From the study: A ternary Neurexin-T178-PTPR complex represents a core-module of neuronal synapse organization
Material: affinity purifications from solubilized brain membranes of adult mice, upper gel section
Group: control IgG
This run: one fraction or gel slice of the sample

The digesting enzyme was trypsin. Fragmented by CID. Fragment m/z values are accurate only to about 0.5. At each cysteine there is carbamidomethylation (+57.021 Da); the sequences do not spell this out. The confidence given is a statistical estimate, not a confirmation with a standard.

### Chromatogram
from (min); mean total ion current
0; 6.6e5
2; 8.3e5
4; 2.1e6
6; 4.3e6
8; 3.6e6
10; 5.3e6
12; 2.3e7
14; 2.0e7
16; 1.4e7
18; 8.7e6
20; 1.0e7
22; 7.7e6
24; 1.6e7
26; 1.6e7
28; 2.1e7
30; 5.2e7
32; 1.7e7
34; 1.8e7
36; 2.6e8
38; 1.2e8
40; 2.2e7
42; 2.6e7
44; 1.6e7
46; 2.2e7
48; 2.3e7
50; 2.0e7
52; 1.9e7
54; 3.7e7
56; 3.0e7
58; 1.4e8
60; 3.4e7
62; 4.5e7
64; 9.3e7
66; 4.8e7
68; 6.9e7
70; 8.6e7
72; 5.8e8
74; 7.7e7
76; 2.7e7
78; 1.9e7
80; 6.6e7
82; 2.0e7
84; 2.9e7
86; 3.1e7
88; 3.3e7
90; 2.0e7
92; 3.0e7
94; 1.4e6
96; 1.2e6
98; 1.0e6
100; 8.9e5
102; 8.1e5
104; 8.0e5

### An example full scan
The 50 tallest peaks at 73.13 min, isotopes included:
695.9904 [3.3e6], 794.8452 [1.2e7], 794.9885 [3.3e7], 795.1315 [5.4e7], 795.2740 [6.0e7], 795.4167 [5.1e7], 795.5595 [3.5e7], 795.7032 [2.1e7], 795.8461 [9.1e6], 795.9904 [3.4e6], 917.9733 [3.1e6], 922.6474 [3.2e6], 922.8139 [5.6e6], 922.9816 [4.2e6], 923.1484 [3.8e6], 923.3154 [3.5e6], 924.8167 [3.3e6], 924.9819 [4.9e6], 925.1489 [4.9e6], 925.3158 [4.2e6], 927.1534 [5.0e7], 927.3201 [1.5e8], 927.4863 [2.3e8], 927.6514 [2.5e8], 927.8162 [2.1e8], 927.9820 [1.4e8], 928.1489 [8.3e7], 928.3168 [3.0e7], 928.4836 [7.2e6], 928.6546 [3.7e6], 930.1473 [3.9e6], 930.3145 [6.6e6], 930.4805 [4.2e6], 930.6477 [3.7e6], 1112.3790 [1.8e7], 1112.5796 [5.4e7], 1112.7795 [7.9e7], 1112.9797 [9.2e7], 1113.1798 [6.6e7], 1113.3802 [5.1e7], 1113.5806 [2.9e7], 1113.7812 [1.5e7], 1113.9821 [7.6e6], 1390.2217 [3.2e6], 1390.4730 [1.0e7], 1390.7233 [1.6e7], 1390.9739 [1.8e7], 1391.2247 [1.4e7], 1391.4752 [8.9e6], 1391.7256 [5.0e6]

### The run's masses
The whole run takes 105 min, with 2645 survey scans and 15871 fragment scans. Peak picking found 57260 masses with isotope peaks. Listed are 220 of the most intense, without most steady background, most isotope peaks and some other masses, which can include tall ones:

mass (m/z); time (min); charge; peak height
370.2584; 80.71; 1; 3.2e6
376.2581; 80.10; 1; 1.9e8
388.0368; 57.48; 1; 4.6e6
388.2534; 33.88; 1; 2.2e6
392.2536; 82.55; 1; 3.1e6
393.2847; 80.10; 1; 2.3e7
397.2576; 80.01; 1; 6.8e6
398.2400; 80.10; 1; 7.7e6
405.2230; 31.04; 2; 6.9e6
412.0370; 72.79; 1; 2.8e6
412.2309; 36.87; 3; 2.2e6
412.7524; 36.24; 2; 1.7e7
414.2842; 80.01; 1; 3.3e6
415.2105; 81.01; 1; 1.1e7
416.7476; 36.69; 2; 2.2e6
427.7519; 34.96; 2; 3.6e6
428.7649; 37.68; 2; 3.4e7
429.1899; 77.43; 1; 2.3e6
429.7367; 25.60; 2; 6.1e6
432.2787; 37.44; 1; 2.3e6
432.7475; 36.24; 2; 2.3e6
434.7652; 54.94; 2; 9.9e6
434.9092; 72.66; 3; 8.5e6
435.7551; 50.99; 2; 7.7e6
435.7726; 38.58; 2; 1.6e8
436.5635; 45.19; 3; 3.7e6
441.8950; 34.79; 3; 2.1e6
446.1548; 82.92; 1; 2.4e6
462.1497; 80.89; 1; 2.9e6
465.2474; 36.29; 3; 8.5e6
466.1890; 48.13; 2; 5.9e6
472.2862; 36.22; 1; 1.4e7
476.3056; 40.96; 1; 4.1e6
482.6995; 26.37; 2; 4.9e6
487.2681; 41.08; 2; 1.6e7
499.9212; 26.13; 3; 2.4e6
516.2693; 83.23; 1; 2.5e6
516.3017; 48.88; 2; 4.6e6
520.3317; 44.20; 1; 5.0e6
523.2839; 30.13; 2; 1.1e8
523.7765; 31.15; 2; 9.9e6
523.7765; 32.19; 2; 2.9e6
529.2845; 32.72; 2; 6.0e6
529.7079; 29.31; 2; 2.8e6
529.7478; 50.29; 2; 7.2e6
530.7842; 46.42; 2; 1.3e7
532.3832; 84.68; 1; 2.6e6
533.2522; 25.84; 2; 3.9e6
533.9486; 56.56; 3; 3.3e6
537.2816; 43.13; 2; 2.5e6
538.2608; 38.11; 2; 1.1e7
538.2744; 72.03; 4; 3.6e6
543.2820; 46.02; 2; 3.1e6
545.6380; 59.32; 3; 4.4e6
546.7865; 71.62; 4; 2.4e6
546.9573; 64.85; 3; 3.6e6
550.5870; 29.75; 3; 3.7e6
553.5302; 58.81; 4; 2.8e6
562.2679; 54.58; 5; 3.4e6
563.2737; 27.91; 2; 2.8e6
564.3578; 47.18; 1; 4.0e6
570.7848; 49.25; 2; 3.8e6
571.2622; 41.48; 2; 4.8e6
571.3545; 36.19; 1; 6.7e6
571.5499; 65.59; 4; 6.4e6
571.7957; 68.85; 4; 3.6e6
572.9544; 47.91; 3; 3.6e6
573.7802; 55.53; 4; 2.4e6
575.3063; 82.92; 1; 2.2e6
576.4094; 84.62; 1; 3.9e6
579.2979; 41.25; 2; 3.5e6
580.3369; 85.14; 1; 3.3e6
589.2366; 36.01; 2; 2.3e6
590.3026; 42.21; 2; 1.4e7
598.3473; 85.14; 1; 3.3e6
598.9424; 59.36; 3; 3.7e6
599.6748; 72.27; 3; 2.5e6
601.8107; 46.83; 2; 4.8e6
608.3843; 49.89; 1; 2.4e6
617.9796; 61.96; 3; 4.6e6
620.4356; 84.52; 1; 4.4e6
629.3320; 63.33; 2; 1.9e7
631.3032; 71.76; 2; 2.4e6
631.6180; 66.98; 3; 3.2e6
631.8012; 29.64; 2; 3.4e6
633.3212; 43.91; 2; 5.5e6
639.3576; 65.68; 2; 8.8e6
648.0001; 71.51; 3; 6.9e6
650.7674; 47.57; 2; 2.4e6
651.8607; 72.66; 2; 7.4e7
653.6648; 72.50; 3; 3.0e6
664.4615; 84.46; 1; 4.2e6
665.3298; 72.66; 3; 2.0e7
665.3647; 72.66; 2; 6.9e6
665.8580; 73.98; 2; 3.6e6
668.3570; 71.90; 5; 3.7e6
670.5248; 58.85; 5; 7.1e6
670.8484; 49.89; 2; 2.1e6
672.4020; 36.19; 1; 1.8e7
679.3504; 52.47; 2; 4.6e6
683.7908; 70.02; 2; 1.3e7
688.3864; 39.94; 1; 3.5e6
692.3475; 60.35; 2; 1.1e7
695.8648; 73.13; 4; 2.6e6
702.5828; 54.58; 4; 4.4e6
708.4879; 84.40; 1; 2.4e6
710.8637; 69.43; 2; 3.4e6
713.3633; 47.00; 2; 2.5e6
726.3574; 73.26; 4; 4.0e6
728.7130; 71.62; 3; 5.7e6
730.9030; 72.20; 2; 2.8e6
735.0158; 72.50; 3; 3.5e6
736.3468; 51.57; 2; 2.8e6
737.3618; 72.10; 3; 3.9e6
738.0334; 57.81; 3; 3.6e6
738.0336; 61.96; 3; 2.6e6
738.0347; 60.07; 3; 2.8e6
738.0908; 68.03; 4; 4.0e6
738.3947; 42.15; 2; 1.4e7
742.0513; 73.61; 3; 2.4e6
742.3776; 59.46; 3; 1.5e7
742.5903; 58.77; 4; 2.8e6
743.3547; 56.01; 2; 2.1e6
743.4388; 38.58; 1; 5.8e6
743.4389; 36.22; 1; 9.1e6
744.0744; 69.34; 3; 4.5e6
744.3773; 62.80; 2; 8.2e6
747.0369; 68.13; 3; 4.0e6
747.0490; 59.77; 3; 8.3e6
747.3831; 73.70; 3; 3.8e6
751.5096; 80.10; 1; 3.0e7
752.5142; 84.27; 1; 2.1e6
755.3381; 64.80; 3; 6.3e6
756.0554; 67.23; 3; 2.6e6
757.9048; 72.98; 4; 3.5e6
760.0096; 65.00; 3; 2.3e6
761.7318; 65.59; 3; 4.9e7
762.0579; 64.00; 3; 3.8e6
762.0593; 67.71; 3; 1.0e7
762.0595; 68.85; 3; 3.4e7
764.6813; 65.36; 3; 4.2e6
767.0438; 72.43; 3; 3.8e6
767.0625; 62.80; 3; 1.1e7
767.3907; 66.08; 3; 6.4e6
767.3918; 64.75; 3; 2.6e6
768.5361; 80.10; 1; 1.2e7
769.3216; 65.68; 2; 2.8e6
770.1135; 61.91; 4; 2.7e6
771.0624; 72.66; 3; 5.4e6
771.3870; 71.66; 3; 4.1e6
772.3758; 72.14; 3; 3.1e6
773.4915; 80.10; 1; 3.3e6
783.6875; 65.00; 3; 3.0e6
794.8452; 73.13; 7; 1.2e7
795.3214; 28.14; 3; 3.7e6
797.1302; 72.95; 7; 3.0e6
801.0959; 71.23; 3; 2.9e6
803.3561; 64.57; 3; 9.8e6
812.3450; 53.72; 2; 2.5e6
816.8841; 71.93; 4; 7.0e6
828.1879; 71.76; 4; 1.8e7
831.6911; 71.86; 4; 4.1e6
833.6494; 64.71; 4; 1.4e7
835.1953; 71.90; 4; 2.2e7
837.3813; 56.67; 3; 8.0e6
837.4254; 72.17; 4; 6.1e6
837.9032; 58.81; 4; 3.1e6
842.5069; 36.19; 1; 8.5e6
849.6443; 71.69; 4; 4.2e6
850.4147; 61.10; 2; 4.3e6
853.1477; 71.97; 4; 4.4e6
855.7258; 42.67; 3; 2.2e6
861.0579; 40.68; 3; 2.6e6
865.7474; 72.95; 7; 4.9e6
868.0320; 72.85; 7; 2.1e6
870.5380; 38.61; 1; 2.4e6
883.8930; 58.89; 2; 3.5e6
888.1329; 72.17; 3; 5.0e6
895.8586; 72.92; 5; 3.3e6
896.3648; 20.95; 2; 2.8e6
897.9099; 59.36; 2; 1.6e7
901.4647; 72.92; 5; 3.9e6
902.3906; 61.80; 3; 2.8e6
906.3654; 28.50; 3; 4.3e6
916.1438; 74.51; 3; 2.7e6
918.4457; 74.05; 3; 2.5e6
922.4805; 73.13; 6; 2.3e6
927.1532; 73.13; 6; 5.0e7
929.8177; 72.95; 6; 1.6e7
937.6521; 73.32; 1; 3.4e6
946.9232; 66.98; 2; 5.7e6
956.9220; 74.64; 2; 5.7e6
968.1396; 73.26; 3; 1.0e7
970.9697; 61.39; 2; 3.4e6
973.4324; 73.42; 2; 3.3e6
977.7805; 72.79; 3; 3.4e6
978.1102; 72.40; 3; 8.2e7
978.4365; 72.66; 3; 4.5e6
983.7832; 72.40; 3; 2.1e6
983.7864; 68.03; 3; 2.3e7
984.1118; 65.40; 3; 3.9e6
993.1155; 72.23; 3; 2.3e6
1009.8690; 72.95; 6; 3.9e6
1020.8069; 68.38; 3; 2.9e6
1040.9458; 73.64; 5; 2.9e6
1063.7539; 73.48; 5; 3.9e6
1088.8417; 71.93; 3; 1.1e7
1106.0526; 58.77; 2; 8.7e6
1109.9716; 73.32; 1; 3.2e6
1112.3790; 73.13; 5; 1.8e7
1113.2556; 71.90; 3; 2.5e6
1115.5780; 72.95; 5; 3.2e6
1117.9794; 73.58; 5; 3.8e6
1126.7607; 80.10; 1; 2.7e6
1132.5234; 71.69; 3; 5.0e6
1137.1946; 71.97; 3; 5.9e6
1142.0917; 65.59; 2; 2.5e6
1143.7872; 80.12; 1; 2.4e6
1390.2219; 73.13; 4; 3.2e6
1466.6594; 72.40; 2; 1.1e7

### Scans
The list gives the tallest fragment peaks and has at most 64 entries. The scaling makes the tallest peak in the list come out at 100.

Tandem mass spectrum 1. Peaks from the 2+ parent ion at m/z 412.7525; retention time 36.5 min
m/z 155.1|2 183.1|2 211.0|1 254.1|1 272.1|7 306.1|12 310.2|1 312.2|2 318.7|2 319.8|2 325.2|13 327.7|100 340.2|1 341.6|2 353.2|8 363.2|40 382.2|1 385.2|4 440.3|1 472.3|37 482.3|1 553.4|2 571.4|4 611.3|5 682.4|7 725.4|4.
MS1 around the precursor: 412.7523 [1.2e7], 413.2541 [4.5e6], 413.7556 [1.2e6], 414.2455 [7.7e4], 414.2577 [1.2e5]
Peak labels: 385.2 [y3 +LPR] | 440.3 [b5] | 325.2 [b4-H2O]
First choice: TAVAPLPR [0.70]; else TVAPALPR [0.20]
From: Kelch repeat and BTB domain-containing protein 11 (Kbtbd11, Q8BNW9), if the peptide is right

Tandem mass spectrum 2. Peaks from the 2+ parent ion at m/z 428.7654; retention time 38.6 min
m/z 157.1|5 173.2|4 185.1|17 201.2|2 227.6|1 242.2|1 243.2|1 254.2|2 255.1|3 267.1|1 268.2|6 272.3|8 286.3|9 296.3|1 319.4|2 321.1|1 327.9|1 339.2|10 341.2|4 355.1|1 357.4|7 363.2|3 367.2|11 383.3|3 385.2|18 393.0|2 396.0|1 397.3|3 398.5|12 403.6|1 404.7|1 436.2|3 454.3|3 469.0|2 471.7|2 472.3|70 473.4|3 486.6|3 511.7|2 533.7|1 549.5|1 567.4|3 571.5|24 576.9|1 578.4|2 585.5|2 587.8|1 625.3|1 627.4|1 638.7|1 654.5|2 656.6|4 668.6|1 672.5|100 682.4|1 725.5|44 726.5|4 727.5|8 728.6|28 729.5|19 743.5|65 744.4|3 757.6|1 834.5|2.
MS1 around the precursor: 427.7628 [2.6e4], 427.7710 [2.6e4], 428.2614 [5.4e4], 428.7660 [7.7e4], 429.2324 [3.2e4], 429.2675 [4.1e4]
Peak labels: 272.3 [y2 +PR] | 472.3 [y4 +SL] | 656.6 [y6 +IA] | 157.1 [y1-H2O] | 255.1 [y2-NH3] | 567.4 [b6-H2O] | 173.2 [a2] | 286.3 [a3] | 654.5 [a7] | 367.2 [b4-H2O or y3-H2O] | 385.2 [y3 or b4] | 473.4 [y4 M+1]
First choice: VTIASLPR [0.90]
From: Inositol 1,4,5-triphosphate receptor associated 2 (Irag2, Q60664)

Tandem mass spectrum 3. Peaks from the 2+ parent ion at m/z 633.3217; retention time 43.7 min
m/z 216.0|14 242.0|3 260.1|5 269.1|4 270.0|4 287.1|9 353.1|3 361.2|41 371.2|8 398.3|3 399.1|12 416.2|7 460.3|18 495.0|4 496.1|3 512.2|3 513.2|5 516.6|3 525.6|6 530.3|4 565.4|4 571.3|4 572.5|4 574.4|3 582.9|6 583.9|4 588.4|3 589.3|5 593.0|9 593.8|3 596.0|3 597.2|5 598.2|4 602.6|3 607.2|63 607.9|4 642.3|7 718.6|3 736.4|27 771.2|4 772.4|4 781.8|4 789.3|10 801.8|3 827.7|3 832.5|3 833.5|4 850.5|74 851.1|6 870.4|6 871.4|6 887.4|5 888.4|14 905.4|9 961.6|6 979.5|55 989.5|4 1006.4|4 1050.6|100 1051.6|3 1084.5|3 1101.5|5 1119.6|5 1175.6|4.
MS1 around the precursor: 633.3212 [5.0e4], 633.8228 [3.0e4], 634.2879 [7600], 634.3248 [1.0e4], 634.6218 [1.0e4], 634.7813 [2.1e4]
Peak labels: 260.1 [y2 +IK] | 361.2 [y3 +T] | 460.3 [y4 +V] | 607.2 [y5 +F] | 736.4 [y6 +E] | 850.5 [y7 +N] | 979.5 [y8 +E] | 1050.6 [y9 +A] | 582.9 [y10^2 +N] | 216.0 [b2 +TN] | 287.1 [b3 +A] | 416.2 [b4 +E] | 530.3 [b5 +N] | 905.4 [b8 +EFV] | 1006.4 [b9 +T] | 1119.6 [b10 +I] | 589.3 [y5-H2O] | 832.5 [y7-H2O] | 833.5 [y7-NH3] | 961.6 [y8-H2O] | 269.1 [b3-H2O] | 398.3 [b4-H2O] | 399.1 [b4-NH3] | 512.2 [b5-H2O] | 513.2 [b5-NH3] | 642.3 [b6-NH3] | 789.3 [b7-NH3] | 887.4 [b8-H2O] | 888.4 [b8-NH3] | 1101.5 [b10-H2O] | 1051.6 [y9 M+1]
First choice: TNAENEFVTIK [0.99]
From: Keratin, type II cytoskeletal 1 (KRT1, P04264, Homo sapiens) (or a close relative), a common contaminant

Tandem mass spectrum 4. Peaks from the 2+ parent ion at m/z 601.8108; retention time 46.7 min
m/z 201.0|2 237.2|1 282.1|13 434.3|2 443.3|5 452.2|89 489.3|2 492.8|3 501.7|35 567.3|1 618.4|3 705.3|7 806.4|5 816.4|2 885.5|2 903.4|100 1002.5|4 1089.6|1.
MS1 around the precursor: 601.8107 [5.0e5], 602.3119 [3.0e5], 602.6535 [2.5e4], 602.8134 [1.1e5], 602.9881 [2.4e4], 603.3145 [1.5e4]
Peak labels: 489.3 [y3 +WQR] | 618.4 [y4 +E] | 705.3 [y5 +S] | 806.4 [y6 +T] | 903.4 [y7 +P] | 452.2 [y7^2] | 1002.5 [y8 +V] | 501.7 [y8^2] | 885.5 [y7-H2O] | 443.3 [y7-H2O^2] | 492.8 [y8-H2O^2] | 282.1 [b3-H2O] | 567.3 [b6-H2O]
First choice: LSVPTSEWQR [0.99]

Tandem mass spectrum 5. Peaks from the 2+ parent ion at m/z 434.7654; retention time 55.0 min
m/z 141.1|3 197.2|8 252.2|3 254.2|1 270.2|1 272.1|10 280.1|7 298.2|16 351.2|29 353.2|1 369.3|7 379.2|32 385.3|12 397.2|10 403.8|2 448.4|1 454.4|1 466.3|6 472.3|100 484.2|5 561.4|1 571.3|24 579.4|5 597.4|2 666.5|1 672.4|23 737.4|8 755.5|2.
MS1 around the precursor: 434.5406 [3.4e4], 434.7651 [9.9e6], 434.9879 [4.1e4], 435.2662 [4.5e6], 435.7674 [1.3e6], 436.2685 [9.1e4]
Peak labels: 272.1 [y2 +PR] | 472.3 [y4 +IS] | 571.3 [y5 +V] | 755.5 [y7 +SP] | 298.2 [b3 +LSP] | 397.2 [b4 +V] | 597.4 [b6 +IS] | 254.2 [y2-H2O] | 737.4 [y7-H2O] | 280.1 [b3-H2O] | 379.2 [b4-H2O] | 579.4 [b6-H2O]
First choice: LSPVISPR [0.70]; else LSPVSIPR [0.15]; else SLPVLSPR [0.10]
From: Phosphodiesterase (Pde4d, F6QFD1), if the peptide is right

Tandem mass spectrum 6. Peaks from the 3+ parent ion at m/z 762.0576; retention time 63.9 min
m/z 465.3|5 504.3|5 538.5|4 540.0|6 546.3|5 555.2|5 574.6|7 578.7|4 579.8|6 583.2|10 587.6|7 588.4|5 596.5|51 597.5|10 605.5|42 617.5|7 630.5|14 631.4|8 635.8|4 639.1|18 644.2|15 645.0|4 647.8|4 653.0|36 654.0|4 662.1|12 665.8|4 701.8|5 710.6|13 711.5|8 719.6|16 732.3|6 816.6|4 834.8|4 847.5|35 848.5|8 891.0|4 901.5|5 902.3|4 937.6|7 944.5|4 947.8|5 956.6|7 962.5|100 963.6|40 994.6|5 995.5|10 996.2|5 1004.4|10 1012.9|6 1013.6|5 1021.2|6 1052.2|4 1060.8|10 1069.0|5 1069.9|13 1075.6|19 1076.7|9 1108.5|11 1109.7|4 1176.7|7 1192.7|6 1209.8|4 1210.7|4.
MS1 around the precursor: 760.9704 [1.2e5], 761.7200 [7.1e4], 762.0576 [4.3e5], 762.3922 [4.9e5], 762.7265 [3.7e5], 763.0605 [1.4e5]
Peak labels: 504.3 [y4] | 617.5 [y5 +I] | 847.5 [y7 +N(deam)D] | 962.5 [y8 +D] | 1075.6 [y9 +L] | 1176.7 [y10 +T] | 465.3 [b4] | 937.6 [b8] | 994.6 [b9 +G] | 1108.5 [b10 +N] | 1209.8 [b11 +T] | 605.5 [b11^2] | 662.1 [b12^2 +L] | 719.6 [b13^2 +D] | 891.0 [b16^2 +N(deam)DI] | 956.6 [b17^2 +M] | 1069.9 [b19^2 +LI] | 944.5 [y8-H2O] | 596.5 [b11-H2O^2] | 710.6 [b13-H2O^2] | 1060.8 [b19-H2O^2] | 653.0 [y17^3 or b12-H2O^2] | 848.5 [y7 M+1] | 963.6 [y8 M+1] | 1076.7 [y9 M+1] | 1109.7 [b10 M+1] | 1210.7 [b11 M+1]
First choice: IITHPNFNGNTLDN(deam)DIMLIK [0.98]
From: Trypsin (P00761, Sus scrofa), a common contaminant

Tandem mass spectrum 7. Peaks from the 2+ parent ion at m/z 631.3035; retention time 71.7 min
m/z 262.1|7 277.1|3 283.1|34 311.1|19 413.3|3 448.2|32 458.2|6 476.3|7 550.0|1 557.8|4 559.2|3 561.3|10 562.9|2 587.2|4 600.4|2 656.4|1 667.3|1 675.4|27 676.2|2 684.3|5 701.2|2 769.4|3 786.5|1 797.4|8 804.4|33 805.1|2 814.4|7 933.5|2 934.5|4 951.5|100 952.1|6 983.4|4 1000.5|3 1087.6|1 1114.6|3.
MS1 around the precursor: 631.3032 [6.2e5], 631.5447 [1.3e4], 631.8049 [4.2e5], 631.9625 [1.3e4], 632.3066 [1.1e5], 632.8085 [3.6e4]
Peak labels: 262.1 [y2 +SR] | 448.2 [y3 +W] | 561.3 [y4 +L] | 675.4 [y5 +N] | 804.4 [y6 +E] | 951.5 [y7 +F] | 476.3 [y7^2] | 1114.6 [y8 +Y] | 557.8 [y8^2] | 311.1 [b2 +FY] | 458.2 [b3 +F] | 587.2 [b4 +E] | 701.2 [b5 +N] | 814.4 [b6 +L] | 1000.5 [b7 +W] | 1087.6 [b8 +S] | 933.5 [y7-H2O] | 934.5 [y7-NH3] | 684.3 [b5-NH3] | 797.4 [b6-NH3] | 983.4 [b7-NH3] | 283.1 [a2] | 559.2 [a4] | 676.2 [y5 M+1]
First choice: FYFENLWSR [0.99]
From: Calcium/calmodulin-dependent protein kinase type II subunit alpha (Camk2a, P11798)

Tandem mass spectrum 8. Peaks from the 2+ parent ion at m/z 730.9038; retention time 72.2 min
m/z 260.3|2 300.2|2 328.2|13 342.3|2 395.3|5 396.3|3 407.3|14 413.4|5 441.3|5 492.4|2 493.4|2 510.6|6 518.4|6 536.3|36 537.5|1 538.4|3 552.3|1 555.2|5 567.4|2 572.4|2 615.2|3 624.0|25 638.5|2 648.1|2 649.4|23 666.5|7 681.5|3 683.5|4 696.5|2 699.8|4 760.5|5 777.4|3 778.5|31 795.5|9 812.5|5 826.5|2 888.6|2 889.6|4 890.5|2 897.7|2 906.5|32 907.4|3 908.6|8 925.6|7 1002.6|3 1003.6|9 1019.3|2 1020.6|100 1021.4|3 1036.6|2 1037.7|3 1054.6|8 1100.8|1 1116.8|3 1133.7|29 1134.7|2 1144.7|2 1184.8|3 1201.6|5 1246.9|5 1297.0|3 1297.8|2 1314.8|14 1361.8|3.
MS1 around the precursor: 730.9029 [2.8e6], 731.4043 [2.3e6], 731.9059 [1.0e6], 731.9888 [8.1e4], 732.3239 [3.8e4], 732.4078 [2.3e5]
Peak labels: 260.3 [y2 +LK] | 407.3 [y3 +F] | 536.3 [y4 +E] | 649.4 [y5 +I] | 778.5 [y6 +E] | 906.5 [y7 +Q] | 1020.6 [y8 +N] | 1133.7 [y9 +L] | 1246.9 [y10 +L] | 624.0 [y10^2] | 1361.8 [y11 +D] | 681.5 [y11^2] | 328.2 [b3 +VDL] | 441.3 [b4 +L] | 683.5 [b6 +NQ] | 812.5 [b7 +E] | 925.6 [b8 +I] | 1054.6 [b9 +E] | 1201.6 [b10 +F] | 1314.8 [b11 +L] | 518.4 [y4-H2O] | 760.5 [y6-H2O] | 889.6 [y7-NH3] | 1002.6 [y8-H2O] | 1003.6 [y8-NH3] | 538.4 [b5-NH3] | 666.5 [b6-NH3] | 795.5 [b7-NH3] | 908.6 [b8-NH3] | 1036.6 [b9-H2O] | 1037.7 [b9-NH3] | 413.4 [a4] | 537.5 [y4 M+1] | 890.5 [y7-NH3 M+1] | 907.4 [y7 M+1] | 1021.4 [y8 M+1] | 1134.7 [y9 M+1]
First choice: VDLLNQEIEFLK [0.99]
From: Keratin, type II cytoskeletal 2 epidermal (KRT2, P35908, Homo sapiens) (or a close relative), a common contaminant

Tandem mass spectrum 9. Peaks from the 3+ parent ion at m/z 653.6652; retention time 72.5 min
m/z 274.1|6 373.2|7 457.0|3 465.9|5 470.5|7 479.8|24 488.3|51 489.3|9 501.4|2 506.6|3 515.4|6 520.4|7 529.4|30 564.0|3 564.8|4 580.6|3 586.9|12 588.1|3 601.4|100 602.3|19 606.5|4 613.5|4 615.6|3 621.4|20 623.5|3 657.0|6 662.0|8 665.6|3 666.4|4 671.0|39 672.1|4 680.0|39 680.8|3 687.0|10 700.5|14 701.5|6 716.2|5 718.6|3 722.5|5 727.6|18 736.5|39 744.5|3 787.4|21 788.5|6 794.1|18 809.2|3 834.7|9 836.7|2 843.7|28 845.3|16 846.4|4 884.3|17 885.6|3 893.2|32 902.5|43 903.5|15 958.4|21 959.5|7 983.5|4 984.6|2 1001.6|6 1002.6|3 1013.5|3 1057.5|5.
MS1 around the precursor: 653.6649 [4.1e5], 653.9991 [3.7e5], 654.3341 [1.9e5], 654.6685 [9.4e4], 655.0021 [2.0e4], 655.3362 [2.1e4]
Peak labels: 274.1 [y2 +VR] | 373.2 [y3 +V] | 488.3 [y4 +D] | 601.4 [y5 +L] | 700.5 [y6 +V] | 787.4 [y7 +S] | 902.5 [y8 +D] | 1001.6 [y9 +V] | 501.4 [y9^2] | 716.2 [b7] | 845.3 [b8 +E] | 958.4 [b9 +L] | 479.8 [b9^2] | 1057.5 [b10 +V] | 529.4 [b10^2] | 586.9 [b11^2 +D] | 680.0 [b13^2 +SV] | 736.5 [b14^2 +L] | 794.1 [b15^2 +D] | 843.7 [b16^2 +V] | 893.2 [b17^2 +V] | 983.5 [y9-H2O] | 621.4 [b12-H2O^2] | 671.0 [b13-H2O^2] | 727.6 [b14-H2O^2] | 834.7 [b16-H2O^2] | 489.3 [y4 M+1] | 602.3 [y5 M+1] | 701.5 [y6 M+1] | 788.5 [y7 M+1] | 846.4 [b8 M+1] | 903.5 [y8 M+1] | 959.5 [b9 M+1] | 984.6 [y9-H2O M+1] | 1002.6 [y9 M+1]
First choice: GHYTEGAELVDSVLDVVR [0.99]
From: Tubulin beta-2A chain (Tubb2a, Q7TMM9) (or a close relative)

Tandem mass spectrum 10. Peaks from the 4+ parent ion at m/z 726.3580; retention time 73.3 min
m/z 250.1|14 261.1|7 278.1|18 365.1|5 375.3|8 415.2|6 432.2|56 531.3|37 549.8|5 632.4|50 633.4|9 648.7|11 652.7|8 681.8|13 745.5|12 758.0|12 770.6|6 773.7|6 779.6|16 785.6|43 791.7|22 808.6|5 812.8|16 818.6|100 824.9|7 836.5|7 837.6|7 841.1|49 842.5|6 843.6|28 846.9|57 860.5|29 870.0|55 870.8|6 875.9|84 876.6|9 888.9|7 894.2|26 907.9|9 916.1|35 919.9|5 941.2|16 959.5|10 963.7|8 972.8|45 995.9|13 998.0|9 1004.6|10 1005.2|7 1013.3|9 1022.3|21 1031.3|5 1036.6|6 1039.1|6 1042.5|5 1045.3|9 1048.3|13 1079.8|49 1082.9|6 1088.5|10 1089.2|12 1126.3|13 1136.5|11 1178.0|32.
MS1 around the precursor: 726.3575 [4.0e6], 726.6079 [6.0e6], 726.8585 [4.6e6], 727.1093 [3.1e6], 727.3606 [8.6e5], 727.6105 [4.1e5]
Peak labels: 375.3 [y3 +NNK] | 432.2 [y4 +G] | 531.3 [y5 +V] | 632.4 [y6 +T] | 745.5 [y7 +L] | 860.5 [y8 +D] | 959.5 [y9 +V] | 836.5 [y15^2] | 894.2 [y16^2 +D] | 846.9 [y22^3] | 875.9 [y23^3 +S] | 278.1 [b2 +NY] | 365.1 [b3 +S] | 916.1 [b15^2] | 972.8 [b16^2 +I] | 1022.3 [b17^2 +V] | 1079.8 [b18^2 +D] | 1136.5 [b19^2 +L] | 415.2 [y4-NH3] | 842.5 [y8-H2O] | 785.6 [b13-H2O^2] | 963.7 [b16-H2O^2] | 250.1 [a2] | 1088.5 [a9] | 633.4 [y6 M+1]
First choice: NYSPYYNTIDDLKDQIVDLTVGNNK [0.99]
From: Keratin, type I cytoskeletal 9 (KRT9, P35527, Homo sapiens) (or a close relative), a common contaminant

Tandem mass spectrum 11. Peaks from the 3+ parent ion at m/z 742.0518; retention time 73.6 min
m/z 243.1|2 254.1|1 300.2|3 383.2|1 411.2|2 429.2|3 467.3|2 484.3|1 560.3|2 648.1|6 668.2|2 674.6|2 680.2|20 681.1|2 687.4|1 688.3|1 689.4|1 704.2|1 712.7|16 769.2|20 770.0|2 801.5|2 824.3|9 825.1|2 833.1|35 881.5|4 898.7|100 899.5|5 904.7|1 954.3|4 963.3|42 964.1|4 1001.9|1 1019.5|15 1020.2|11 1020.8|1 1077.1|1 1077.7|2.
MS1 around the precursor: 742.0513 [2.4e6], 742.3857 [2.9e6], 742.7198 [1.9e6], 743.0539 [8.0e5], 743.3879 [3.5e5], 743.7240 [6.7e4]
Peak labels: 648.1 [y11^2] | 712.7 [y12^2 +E] | 769.2 [y13^2 +I] | 833.1 [y14^2 +Q] | 898.7 [y15^2 +M] | 963.3 [y16^2 +E] | 1019.5 [y17^2 +L] | 680.2 [y17^3] | 300.2 [b3 +ADL] | 429.2 [b4 +E] | 824.3 [y14-H2O^2] | 954.3 [y16-H2O^2]
First choice: ADLEMQIESLTEELAYLKK [0.90]
From: Keratin, type I cytoskeletal 10 (KRT10, P13645, Homo sapiens) (or a close relative), a common contaminant

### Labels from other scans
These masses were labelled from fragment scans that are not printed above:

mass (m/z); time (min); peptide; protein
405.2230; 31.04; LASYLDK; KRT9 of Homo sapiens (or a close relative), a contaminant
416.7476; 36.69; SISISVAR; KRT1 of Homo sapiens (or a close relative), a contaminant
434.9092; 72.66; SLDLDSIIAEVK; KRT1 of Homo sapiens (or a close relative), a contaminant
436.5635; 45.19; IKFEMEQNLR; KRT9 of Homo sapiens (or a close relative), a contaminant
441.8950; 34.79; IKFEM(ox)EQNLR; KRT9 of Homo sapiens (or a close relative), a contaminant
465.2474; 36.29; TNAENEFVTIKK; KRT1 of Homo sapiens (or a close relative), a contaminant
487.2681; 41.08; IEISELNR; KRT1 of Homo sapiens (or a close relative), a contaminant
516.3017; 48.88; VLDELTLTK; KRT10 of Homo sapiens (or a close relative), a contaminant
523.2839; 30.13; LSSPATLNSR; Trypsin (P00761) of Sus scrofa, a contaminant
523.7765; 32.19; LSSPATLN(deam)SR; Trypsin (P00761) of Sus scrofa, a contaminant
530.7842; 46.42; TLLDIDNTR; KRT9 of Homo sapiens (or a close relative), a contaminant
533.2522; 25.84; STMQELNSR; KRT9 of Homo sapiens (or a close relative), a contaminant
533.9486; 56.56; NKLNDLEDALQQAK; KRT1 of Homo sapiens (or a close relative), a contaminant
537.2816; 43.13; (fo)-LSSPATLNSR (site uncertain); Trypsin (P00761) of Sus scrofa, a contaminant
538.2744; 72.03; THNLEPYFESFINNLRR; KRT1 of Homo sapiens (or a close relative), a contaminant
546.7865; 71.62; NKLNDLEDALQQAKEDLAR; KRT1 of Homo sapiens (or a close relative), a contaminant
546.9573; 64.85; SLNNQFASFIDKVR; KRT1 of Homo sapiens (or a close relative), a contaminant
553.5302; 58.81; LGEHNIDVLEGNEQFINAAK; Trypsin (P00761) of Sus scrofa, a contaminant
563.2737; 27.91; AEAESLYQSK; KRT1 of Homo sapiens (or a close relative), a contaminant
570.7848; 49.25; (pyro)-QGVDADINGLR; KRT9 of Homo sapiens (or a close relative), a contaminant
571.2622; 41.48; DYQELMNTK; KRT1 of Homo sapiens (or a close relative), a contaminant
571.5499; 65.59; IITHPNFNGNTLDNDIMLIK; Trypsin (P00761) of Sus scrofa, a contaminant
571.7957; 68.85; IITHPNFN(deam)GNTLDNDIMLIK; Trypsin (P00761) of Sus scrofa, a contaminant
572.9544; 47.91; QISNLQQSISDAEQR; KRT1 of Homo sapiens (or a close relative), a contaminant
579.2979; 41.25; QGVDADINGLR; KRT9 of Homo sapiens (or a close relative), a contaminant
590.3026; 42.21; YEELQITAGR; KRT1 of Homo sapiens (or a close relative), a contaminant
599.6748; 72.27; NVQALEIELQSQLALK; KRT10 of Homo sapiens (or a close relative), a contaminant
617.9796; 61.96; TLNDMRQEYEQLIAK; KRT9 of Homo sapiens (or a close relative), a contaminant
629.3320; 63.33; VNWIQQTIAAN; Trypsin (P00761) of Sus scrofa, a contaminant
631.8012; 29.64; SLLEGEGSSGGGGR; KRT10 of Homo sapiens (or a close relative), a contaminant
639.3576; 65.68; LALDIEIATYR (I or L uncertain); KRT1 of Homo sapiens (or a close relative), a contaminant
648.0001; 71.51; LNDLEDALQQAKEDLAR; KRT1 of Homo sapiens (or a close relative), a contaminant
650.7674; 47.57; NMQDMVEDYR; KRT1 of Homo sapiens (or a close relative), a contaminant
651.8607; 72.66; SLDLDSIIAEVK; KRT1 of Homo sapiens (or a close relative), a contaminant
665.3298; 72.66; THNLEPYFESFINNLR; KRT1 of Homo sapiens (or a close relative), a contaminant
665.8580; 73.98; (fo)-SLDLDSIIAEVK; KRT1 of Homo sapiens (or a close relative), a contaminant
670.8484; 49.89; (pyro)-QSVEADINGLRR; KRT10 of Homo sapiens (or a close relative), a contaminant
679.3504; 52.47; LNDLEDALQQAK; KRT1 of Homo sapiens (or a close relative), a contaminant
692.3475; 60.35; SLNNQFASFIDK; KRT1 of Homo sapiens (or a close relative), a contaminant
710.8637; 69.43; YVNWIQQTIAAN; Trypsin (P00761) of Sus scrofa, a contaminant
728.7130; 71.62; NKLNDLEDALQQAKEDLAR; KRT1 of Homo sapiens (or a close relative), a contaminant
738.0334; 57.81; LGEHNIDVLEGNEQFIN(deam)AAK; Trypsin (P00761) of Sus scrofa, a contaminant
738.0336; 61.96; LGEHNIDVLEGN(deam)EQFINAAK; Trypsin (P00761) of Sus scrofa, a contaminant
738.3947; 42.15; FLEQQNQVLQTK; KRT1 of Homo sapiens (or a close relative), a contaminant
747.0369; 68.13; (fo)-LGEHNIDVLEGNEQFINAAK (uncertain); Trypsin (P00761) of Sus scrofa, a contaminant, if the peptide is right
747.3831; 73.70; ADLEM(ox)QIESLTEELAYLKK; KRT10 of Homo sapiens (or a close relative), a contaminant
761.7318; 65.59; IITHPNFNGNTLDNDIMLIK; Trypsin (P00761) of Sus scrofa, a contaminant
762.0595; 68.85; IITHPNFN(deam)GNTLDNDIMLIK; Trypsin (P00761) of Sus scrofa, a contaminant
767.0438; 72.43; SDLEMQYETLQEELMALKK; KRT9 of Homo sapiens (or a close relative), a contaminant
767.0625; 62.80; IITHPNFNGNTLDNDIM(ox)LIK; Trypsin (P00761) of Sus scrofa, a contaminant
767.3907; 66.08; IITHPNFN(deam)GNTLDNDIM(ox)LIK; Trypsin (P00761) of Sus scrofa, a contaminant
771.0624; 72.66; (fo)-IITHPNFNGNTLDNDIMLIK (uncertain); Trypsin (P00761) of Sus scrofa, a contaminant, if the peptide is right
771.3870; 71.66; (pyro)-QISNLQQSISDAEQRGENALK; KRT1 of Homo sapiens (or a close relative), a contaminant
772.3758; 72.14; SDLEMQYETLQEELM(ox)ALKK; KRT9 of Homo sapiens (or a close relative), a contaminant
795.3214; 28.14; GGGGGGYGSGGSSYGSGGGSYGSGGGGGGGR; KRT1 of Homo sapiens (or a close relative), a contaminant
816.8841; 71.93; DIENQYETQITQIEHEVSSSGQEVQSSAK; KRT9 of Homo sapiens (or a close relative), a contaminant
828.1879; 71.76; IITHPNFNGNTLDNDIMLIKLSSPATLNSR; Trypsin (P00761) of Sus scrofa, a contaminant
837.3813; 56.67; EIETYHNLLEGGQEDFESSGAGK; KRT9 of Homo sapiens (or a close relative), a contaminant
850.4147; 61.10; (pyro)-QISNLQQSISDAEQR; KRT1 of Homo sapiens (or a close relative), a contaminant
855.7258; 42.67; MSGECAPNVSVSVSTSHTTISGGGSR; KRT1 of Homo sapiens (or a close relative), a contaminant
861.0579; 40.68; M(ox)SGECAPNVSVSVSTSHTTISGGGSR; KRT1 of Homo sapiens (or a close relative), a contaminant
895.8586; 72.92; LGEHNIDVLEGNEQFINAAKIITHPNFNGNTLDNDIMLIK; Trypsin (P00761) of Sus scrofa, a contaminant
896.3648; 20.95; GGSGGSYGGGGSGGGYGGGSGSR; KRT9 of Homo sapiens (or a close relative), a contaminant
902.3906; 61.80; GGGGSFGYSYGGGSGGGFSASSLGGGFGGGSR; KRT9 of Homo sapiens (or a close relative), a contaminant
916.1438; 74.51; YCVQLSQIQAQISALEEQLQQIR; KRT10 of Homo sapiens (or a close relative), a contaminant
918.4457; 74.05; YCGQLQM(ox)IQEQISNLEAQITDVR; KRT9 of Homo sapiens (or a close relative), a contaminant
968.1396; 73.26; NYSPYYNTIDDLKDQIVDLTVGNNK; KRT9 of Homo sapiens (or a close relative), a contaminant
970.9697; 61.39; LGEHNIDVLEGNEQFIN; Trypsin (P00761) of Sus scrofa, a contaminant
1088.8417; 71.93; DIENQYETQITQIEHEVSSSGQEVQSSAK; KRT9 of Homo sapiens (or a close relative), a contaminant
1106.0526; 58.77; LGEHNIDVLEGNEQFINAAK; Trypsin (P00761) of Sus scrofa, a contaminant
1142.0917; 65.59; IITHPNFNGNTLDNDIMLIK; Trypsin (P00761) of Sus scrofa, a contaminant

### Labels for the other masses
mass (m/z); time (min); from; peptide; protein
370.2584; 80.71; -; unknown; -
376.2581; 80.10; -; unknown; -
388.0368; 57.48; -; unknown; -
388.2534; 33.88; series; likely a PEG-type polymer or detergent, one of a series with steps of C2H4O; -
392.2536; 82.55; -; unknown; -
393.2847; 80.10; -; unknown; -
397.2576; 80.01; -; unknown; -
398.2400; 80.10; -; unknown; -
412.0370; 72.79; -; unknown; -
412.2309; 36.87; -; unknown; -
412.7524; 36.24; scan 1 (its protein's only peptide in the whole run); TAVAPLPR (uncertain); Kbtbd11, if the peptide is right (rests on one peptide)
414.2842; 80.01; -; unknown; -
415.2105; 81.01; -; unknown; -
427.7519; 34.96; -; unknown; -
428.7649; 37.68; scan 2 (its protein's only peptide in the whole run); VTIASLPR; Irag2 (rests on one peptide)
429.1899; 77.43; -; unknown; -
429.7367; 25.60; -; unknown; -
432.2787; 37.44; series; likely a PEG-type polymer or detergent, one of a series with steps of C2H4O; -
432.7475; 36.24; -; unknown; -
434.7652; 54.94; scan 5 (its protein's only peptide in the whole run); LSPVISPR (uncertain); Pde4d, if the peptide is right (rests on one peptide)
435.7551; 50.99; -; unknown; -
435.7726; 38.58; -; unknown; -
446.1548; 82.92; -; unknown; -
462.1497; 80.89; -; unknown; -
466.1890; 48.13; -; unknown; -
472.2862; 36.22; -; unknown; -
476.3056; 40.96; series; likely a PEG-type polymer or detergent, one of a series with steps of C2H4O; -
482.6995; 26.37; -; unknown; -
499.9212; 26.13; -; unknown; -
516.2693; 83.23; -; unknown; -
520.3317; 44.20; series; likely a PEG-type polymer or detergent, one of a series with steps of C2H4O; -
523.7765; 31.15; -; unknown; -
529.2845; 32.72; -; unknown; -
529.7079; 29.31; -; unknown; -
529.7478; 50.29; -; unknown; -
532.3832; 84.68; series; likely a PEG-type polymer or detergent, one of a series with steps of C2H4O; -
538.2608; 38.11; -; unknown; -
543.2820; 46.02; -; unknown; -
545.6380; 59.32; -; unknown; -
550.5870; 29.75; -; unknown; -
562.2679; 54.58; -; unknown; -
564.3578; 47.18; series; likely a PEG-type polymer or detergent, one of a series with steps of C2H4O; -
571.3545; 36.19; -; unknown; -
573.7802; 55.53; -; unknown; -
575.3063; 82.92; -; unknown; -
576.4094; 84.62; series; likely a PEG-type polymer or detergent, one of a series with steps of C2H4O; -
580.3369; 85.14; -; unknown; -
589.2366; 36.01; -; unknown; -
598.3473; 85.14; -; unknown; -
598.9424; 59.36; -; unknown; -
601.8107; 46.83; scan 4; LSVPTSEWQR; -
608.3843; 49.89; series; likely a PEG-type polymer or detergent, one of a series with steps of C2H4O; -
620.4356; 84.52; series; likely a PEG-type polymer or detergent, one of a series with steps of C2H4O; -
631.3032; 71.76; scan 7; FYFENLWSR; Camk2a
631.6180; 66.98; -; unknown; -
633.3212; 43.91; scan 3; TNAENEFVTIK; KRT1 of Homo sapiens (or a close relative), a contaminant
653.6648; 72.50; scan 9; GHYTEGAELVDSVLDVVR; Tubb2a (or a close relative)
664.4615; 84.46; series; likely a PEG-type polymer or detergent, one of a series with steps of C2H4O; -
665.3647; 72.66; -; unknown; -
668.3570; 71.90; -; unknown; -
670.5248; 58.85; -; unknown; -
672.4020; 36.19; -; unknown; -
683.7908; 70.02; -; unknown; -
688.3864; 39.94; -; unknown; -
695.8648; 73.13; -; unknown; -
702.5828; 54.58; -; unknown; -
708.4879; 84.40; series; likely a PEG-type polymer or detergent, one of a series with steps of C2H4O; -
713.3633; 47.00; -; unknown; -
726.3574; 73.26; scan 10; NYSPYYNTIDDLKDQIVDLTVGNNK; KRT9 of Homo sapiens (or a close relative), a contaminant
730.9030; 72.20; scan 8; VDLLNQEIEFLK; KRT2 of Homo sapiens (or a close relative), a contaminant
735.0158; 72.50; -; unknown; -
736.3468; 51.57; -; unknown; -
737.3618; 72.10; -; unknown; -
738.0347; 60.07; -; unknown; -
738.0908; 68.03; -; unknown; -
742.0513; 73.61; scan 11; ADLEMQIESLTEELAYLKK; KRT10 of Homo sapiens (or a close relative), a contaminant
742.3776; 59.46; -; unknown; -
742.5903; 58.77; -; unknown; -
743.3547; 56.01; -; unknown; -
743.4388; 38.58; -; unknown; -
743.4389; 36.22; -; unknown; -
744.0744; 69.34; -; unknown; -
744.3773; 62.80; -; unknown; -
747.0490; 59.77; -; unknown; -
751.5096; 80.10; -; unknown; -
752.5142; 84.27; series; likely a PEG-type polymer or detergent, one of a series with steps of C2H4O; -
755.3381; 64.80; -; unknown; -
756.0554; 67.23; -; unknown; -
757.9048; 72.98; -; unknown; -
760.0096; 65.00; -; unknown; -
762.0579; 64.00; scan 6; IITHPNFNGNTLDN(deam)DIMLIK; Trypsin (P00761) of Sus scrofa, a contaminant
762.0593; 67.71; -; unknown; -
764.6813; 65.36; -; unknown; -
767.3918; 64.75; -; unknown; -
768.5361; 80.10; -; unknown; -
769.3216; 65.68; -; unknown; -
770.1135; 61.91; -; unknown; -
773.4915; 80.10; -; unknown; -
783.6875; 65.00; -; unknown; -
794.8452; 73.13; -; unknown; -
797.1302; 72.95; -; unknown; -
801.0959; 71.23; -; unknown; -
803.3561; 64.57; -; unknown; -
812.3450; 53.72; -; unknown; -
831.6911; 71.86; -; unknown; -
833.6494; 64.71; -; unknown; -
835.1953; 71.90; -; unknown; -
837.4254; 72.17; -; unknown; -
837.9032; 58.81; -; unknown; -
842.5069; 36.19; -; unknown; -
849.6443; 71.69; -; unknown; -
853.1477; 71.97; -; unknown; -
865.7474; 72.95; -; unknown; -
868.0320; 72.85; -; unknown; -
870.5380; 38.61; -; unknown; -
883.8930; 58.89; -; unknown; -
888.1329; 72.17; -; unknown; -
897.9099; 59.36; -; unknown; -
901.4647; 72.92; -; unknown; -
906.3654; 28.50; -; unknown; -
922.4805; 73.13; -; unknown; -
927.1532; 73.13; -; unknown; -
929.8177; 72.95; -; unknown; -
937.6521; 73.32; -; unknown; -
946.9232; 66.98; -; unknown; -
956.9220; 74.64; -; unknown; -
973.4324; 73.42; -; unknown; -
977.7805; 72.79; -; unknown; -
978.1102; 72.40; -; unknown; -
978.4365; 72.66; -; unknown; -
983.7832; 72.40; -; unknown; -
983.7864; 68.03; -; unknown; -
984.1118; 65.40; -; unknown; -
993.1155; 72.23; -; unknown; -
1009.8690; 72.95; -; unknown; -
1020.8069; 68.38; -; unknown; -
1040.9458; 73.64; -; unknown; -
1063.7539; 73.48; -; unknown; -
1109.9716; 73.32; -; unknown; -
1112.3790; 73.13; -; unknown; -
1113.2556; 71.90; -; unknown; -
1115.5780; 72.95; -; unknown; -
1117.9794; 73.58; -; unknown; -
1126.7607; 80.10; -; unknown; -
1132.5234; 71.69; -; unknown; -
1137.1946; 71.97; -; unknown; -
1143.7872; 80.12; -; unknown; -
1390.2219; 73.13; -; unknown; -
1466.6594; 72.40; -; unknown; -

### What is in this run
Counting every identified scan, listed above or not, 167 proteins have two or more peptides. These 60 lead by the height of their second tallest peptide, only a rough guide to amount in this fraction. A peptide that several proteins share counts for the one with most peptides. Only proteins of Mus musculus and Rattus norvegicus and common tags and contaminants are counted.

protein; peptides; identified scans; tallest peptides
Trypsin (P00761, Sus scrofa), a common contaminant; 34; 353; 2.3e8 1.3e8 1.1e8
Keratin, type II cytoskeletal 1 (KRT1, P04264, Homo sapiens), a common contaminant; 74; 348; 7.4e7 2.0e7 1.6e7
Keratin, type I cytoskeletal 9 (KRT9, P35527, Homo sapiens), a common contaminant; 60; 263; 1.3e7 1.1e7 1.0e7
Keratin, type I cytoskeletal 10 (KRT10, P13645, Homo sapiens), a common contaminant; 43; 108; 5.2e6 5.0e6 4.6e6
Calcium/calmodulin-dependent protein kinase type II subunit alpha (Camk2a, P11798); 23; 48; 2.4e6 2.0e6 1.9e6
Ig-like domain-containing protein (Q9D8L4); 29; 63; 3.2e6 1.7e6 1.1e6
Keratin, type II cytoskeletal 2 epidermal (KRT2, P35908, Homo sapiens), a common contaminant; 32; 59; 2.8e6 1.5e6 8.4e5
Tubulin alpha-1B chain (Tuba1b, P05213) (or a close relative); 20; 44; 1.4e6 1.3e6 1.1e6
Tubulin beta-2A chain (Tubb2a, Q7TMM9); 30; 70; 3.0e6 1.2e6 9.8e5
Keratin, type II cytoskeletal 6B (KRT6B, P04259, Homo sapiens), a common contaminant; 14; 20; 1.0e6 8.4e5 7.2e5
Keratin, type II cytoskeletal 5 (KRT5, P13647, Homo sapiens), a common contaminant; 27; 39; 1.1e6 8.3e5 7.4e5
Albumin (ALB, P02769, Bos taurus), a common contaminant; 27; 44; 1.2e6 7.7e5 7.5e5
Calcium/calmodulin-dependent protein kinase type II subunit beta (Camk2b, P28652); 15; 29; 8.0e5 7.0e5 4.7e5
Immunoglobulin heavy constant mu (Ighm, P01872); 16; 20; 7.1e5 6.9e5 6.8e5
ATP synthase F(1) complex subunit alpha, mitochondrial (Atp5f1a, Q03265); 23; 41; 1.0e6 6.7e5 6.4e5
Sodium/potassium-transporting ATPase subunit alpha-3 (Atp1a3, Q6PIC6); 42; 56; 9.0e5 6.1e5 4.6e5
Igh protein (Igh, I6L985); 10; 15; 9.3e5 5.4e5 5.0e5
Ighg protein (Ighg, Q8R3H6); 11; 21; 6.8e5 5.3e5 4.8e5
Synaptotagmin-1 (Syt1, P46096); 17; 24; 6.5e5 5.2e5 4.5e5
Keratin, type I cytoskeletal 16 (KRT16, P08779, Homo sapiens), a common contaminant; 16; 17; 6.4e5 5.0e5 3.0e5
Nucleotidyltransferase MB21D2 (Mb21d2, Q8C525); 16; 22; 7.8e5 4.5e5 2.9e5
Ig gamma-3 chain C region (P03987); 11; 18; 6.4e5 4.4e5 3.0e5
Excitatory amino acid transporter 2 (Slc1a2, P43006); 14; 20; 4.6e5 4.1e5 3.7e5
Excitatory amino acid transporter 1 (Slc1a3, P56564); 7; 9; 4.5e5 4.1e5 3.7e4
trypsin (Try10, Q792Z1); 3; 4; 2.4e6 3.6e5 5.5e4
Complement C1q subcomponent subunit B (C1qb, P14106); 6; 8; 4.2e5 3.2e5 2.3e5
Immunoglobulin heavy variable 7-1 (Ighv7-1, A0A075B5S2); 5; 10; 4.3e5 3.0e5 1.5e5
Spectrin alpha chain, non-erythrocytic 1 (Sptan1, P16546); 103; 117; 4.0e5 2.9e5 2.5e5
Keratin, type I cytoskeletal 14 (KRT14, P02533, Homo sapiens), a common contaminant; 16; 23; 3.2e5 2.8e5 2.5e5
Complement C1q subcomponent subunit C (C1qc, Q02105); 6; 9; 3.2e5 2.8e5 1.6e5
Dihydrolipoyllysine-residue acetyltransferase component of pyruvate dehydrogenase complex, mitochondrial (Dlat, Q8BMF4); 11; 16; 5.1e5 2.7e5 2.6e5
Tubulin beta-4B chain (Tubb4b, P68372); 8; 14; 8.8e5 2.7e5 2.7e5
Complement C1q subcomponent subunit A (C1qa, P98086); 6; 9; 3.7e5 2.7e5 1.9e5
Ig heavy chain V region 1-72 (Ighv1-72, P06328) (or a close relative); 2; 3; 4.4e5 2.6e5
Spectrin beta chain, non-erythrocytic 1 (Sptbn1, Q62261); 76; 96; 2.6e5 2.1e5 2.0e5
ATP synthase F(1) complex catalytic subunit beta, mitochondrial (Atp5f1b, P56480); 19; 24; 2.4e5 2.1e5 1.7e5
Tubulin alpha-4A chain (Tuba4a, P68368); 3; 4; 7.0e5 2.0e5 6.4e4
Hornerin (HRNR, Q86YZ3, Homo sapiens), a common contaminant; 11; 20; 5.2e5 1.9e5 6.5e4
Alpha-S2-casein (CSN1S2, P02663, Bos taurus), a common contaminant; 4; 4; 1.9e5 1.9e5 1.4e5
Nucleotidyltransferase MB21D2 (Mb21d2, D3Z742); 4; 4; 2.1e5 1.8e5 1.7e5
Vesicle-fusing ATPase (Nsf, P46460); 32; 36; 2.0e5 1.7e5 1.7e5
Tubulin beta-3 chain (Tubb3, Q9ERD7); 7; 8; 2.2e5 1.6e5 4.4e4
Calcium/calmodulin-dependent protein kinase type II subunit gamma (Camk2g, Q923T9); 5; 7; 1.7e5 1.6e5 9.6e4
Gephyrin (Gphn, Q8BUV3); 17; 18; 1.6e5 1.5e5 1.4e5
Sodium/potassium-transporting ATPase subunit alpha-1 (Atp1a1, Q8VDN2); 14; 14; 1.8e5 1.5e5 1.1e5
Ubiquitin-ribosomal protein eS31 fusion protein (Rps27a, P62983) (or a close relative); 3; 3; 4.0e5 1.5e5 1.3e5
Heat shock cognate 71 kDa protein (Hspa8, P63017); 14; 16; 1.8e5 1.4e5 1.4e5
Immunoglobulin heavy variable 6-3 (Ighv6-3, A0A075B5T2); 4; 5; 2.3e5 1.4e5 1.3e5
Junction plakoglobin (Jup, Q02257); 22; 23; 4.6e5 1.3e5 9.9e4
Neurofilament light polypeptide (Nefl, P08551); 10; 10; 1.4e5 1.3e5 1.1e5
Dermcidin (DCD, P81605, Homo sapiens), a common contaminant; 6; 7; 1.4e5 1.3e5 7.1e4
Electrogenic aspartate/glutamate antiporter SLC25A12, mitochondrial (Slc25a12, Q8BH59); 19; 21; 1.4e5 1.2e5 1.2e5
Immunoglobulin heavy variable V6-5 (Ighv6-5, A0A0A6YWS9); 6; 8; 1.6e5 1.2e5 1.2e5
High affinity immunoglobulin gamma Fc receptor I (Fcgr1, P26151); 7; 7; 1.3e5 1.1e5 8.4e4
Alpha-S1-casein (CSN1S1, P02662, Bos taurus), a common contaminant; 6; 7; 1.7e6 1.1e5 4.7e4
Tubulin beta-4A chain (Tubb4a, Q9D6F9); 3; 5; 7.7e5 1.1e5 1.0e5
Alpha-internexin (Ina, P46660); 19; 20; 1.4e5 1.0e5 9.9e4
Immunoglobulin heavy variable 4-1 (Ighv4-1, A0A075B5R5); 4; 5; 1.5e5 9.8e4 8.5e4
Syntaxin-binding protein 1 (Stxbp1, O08599); 11; 12; 1.4e5 9.6e4 9.0e4
Calcium/calmodulin-dependent protein kinase type II subunit delta (Camk2d, Q6PHZ2); 6; 6; 1.5e5 9.5e4 7.6e4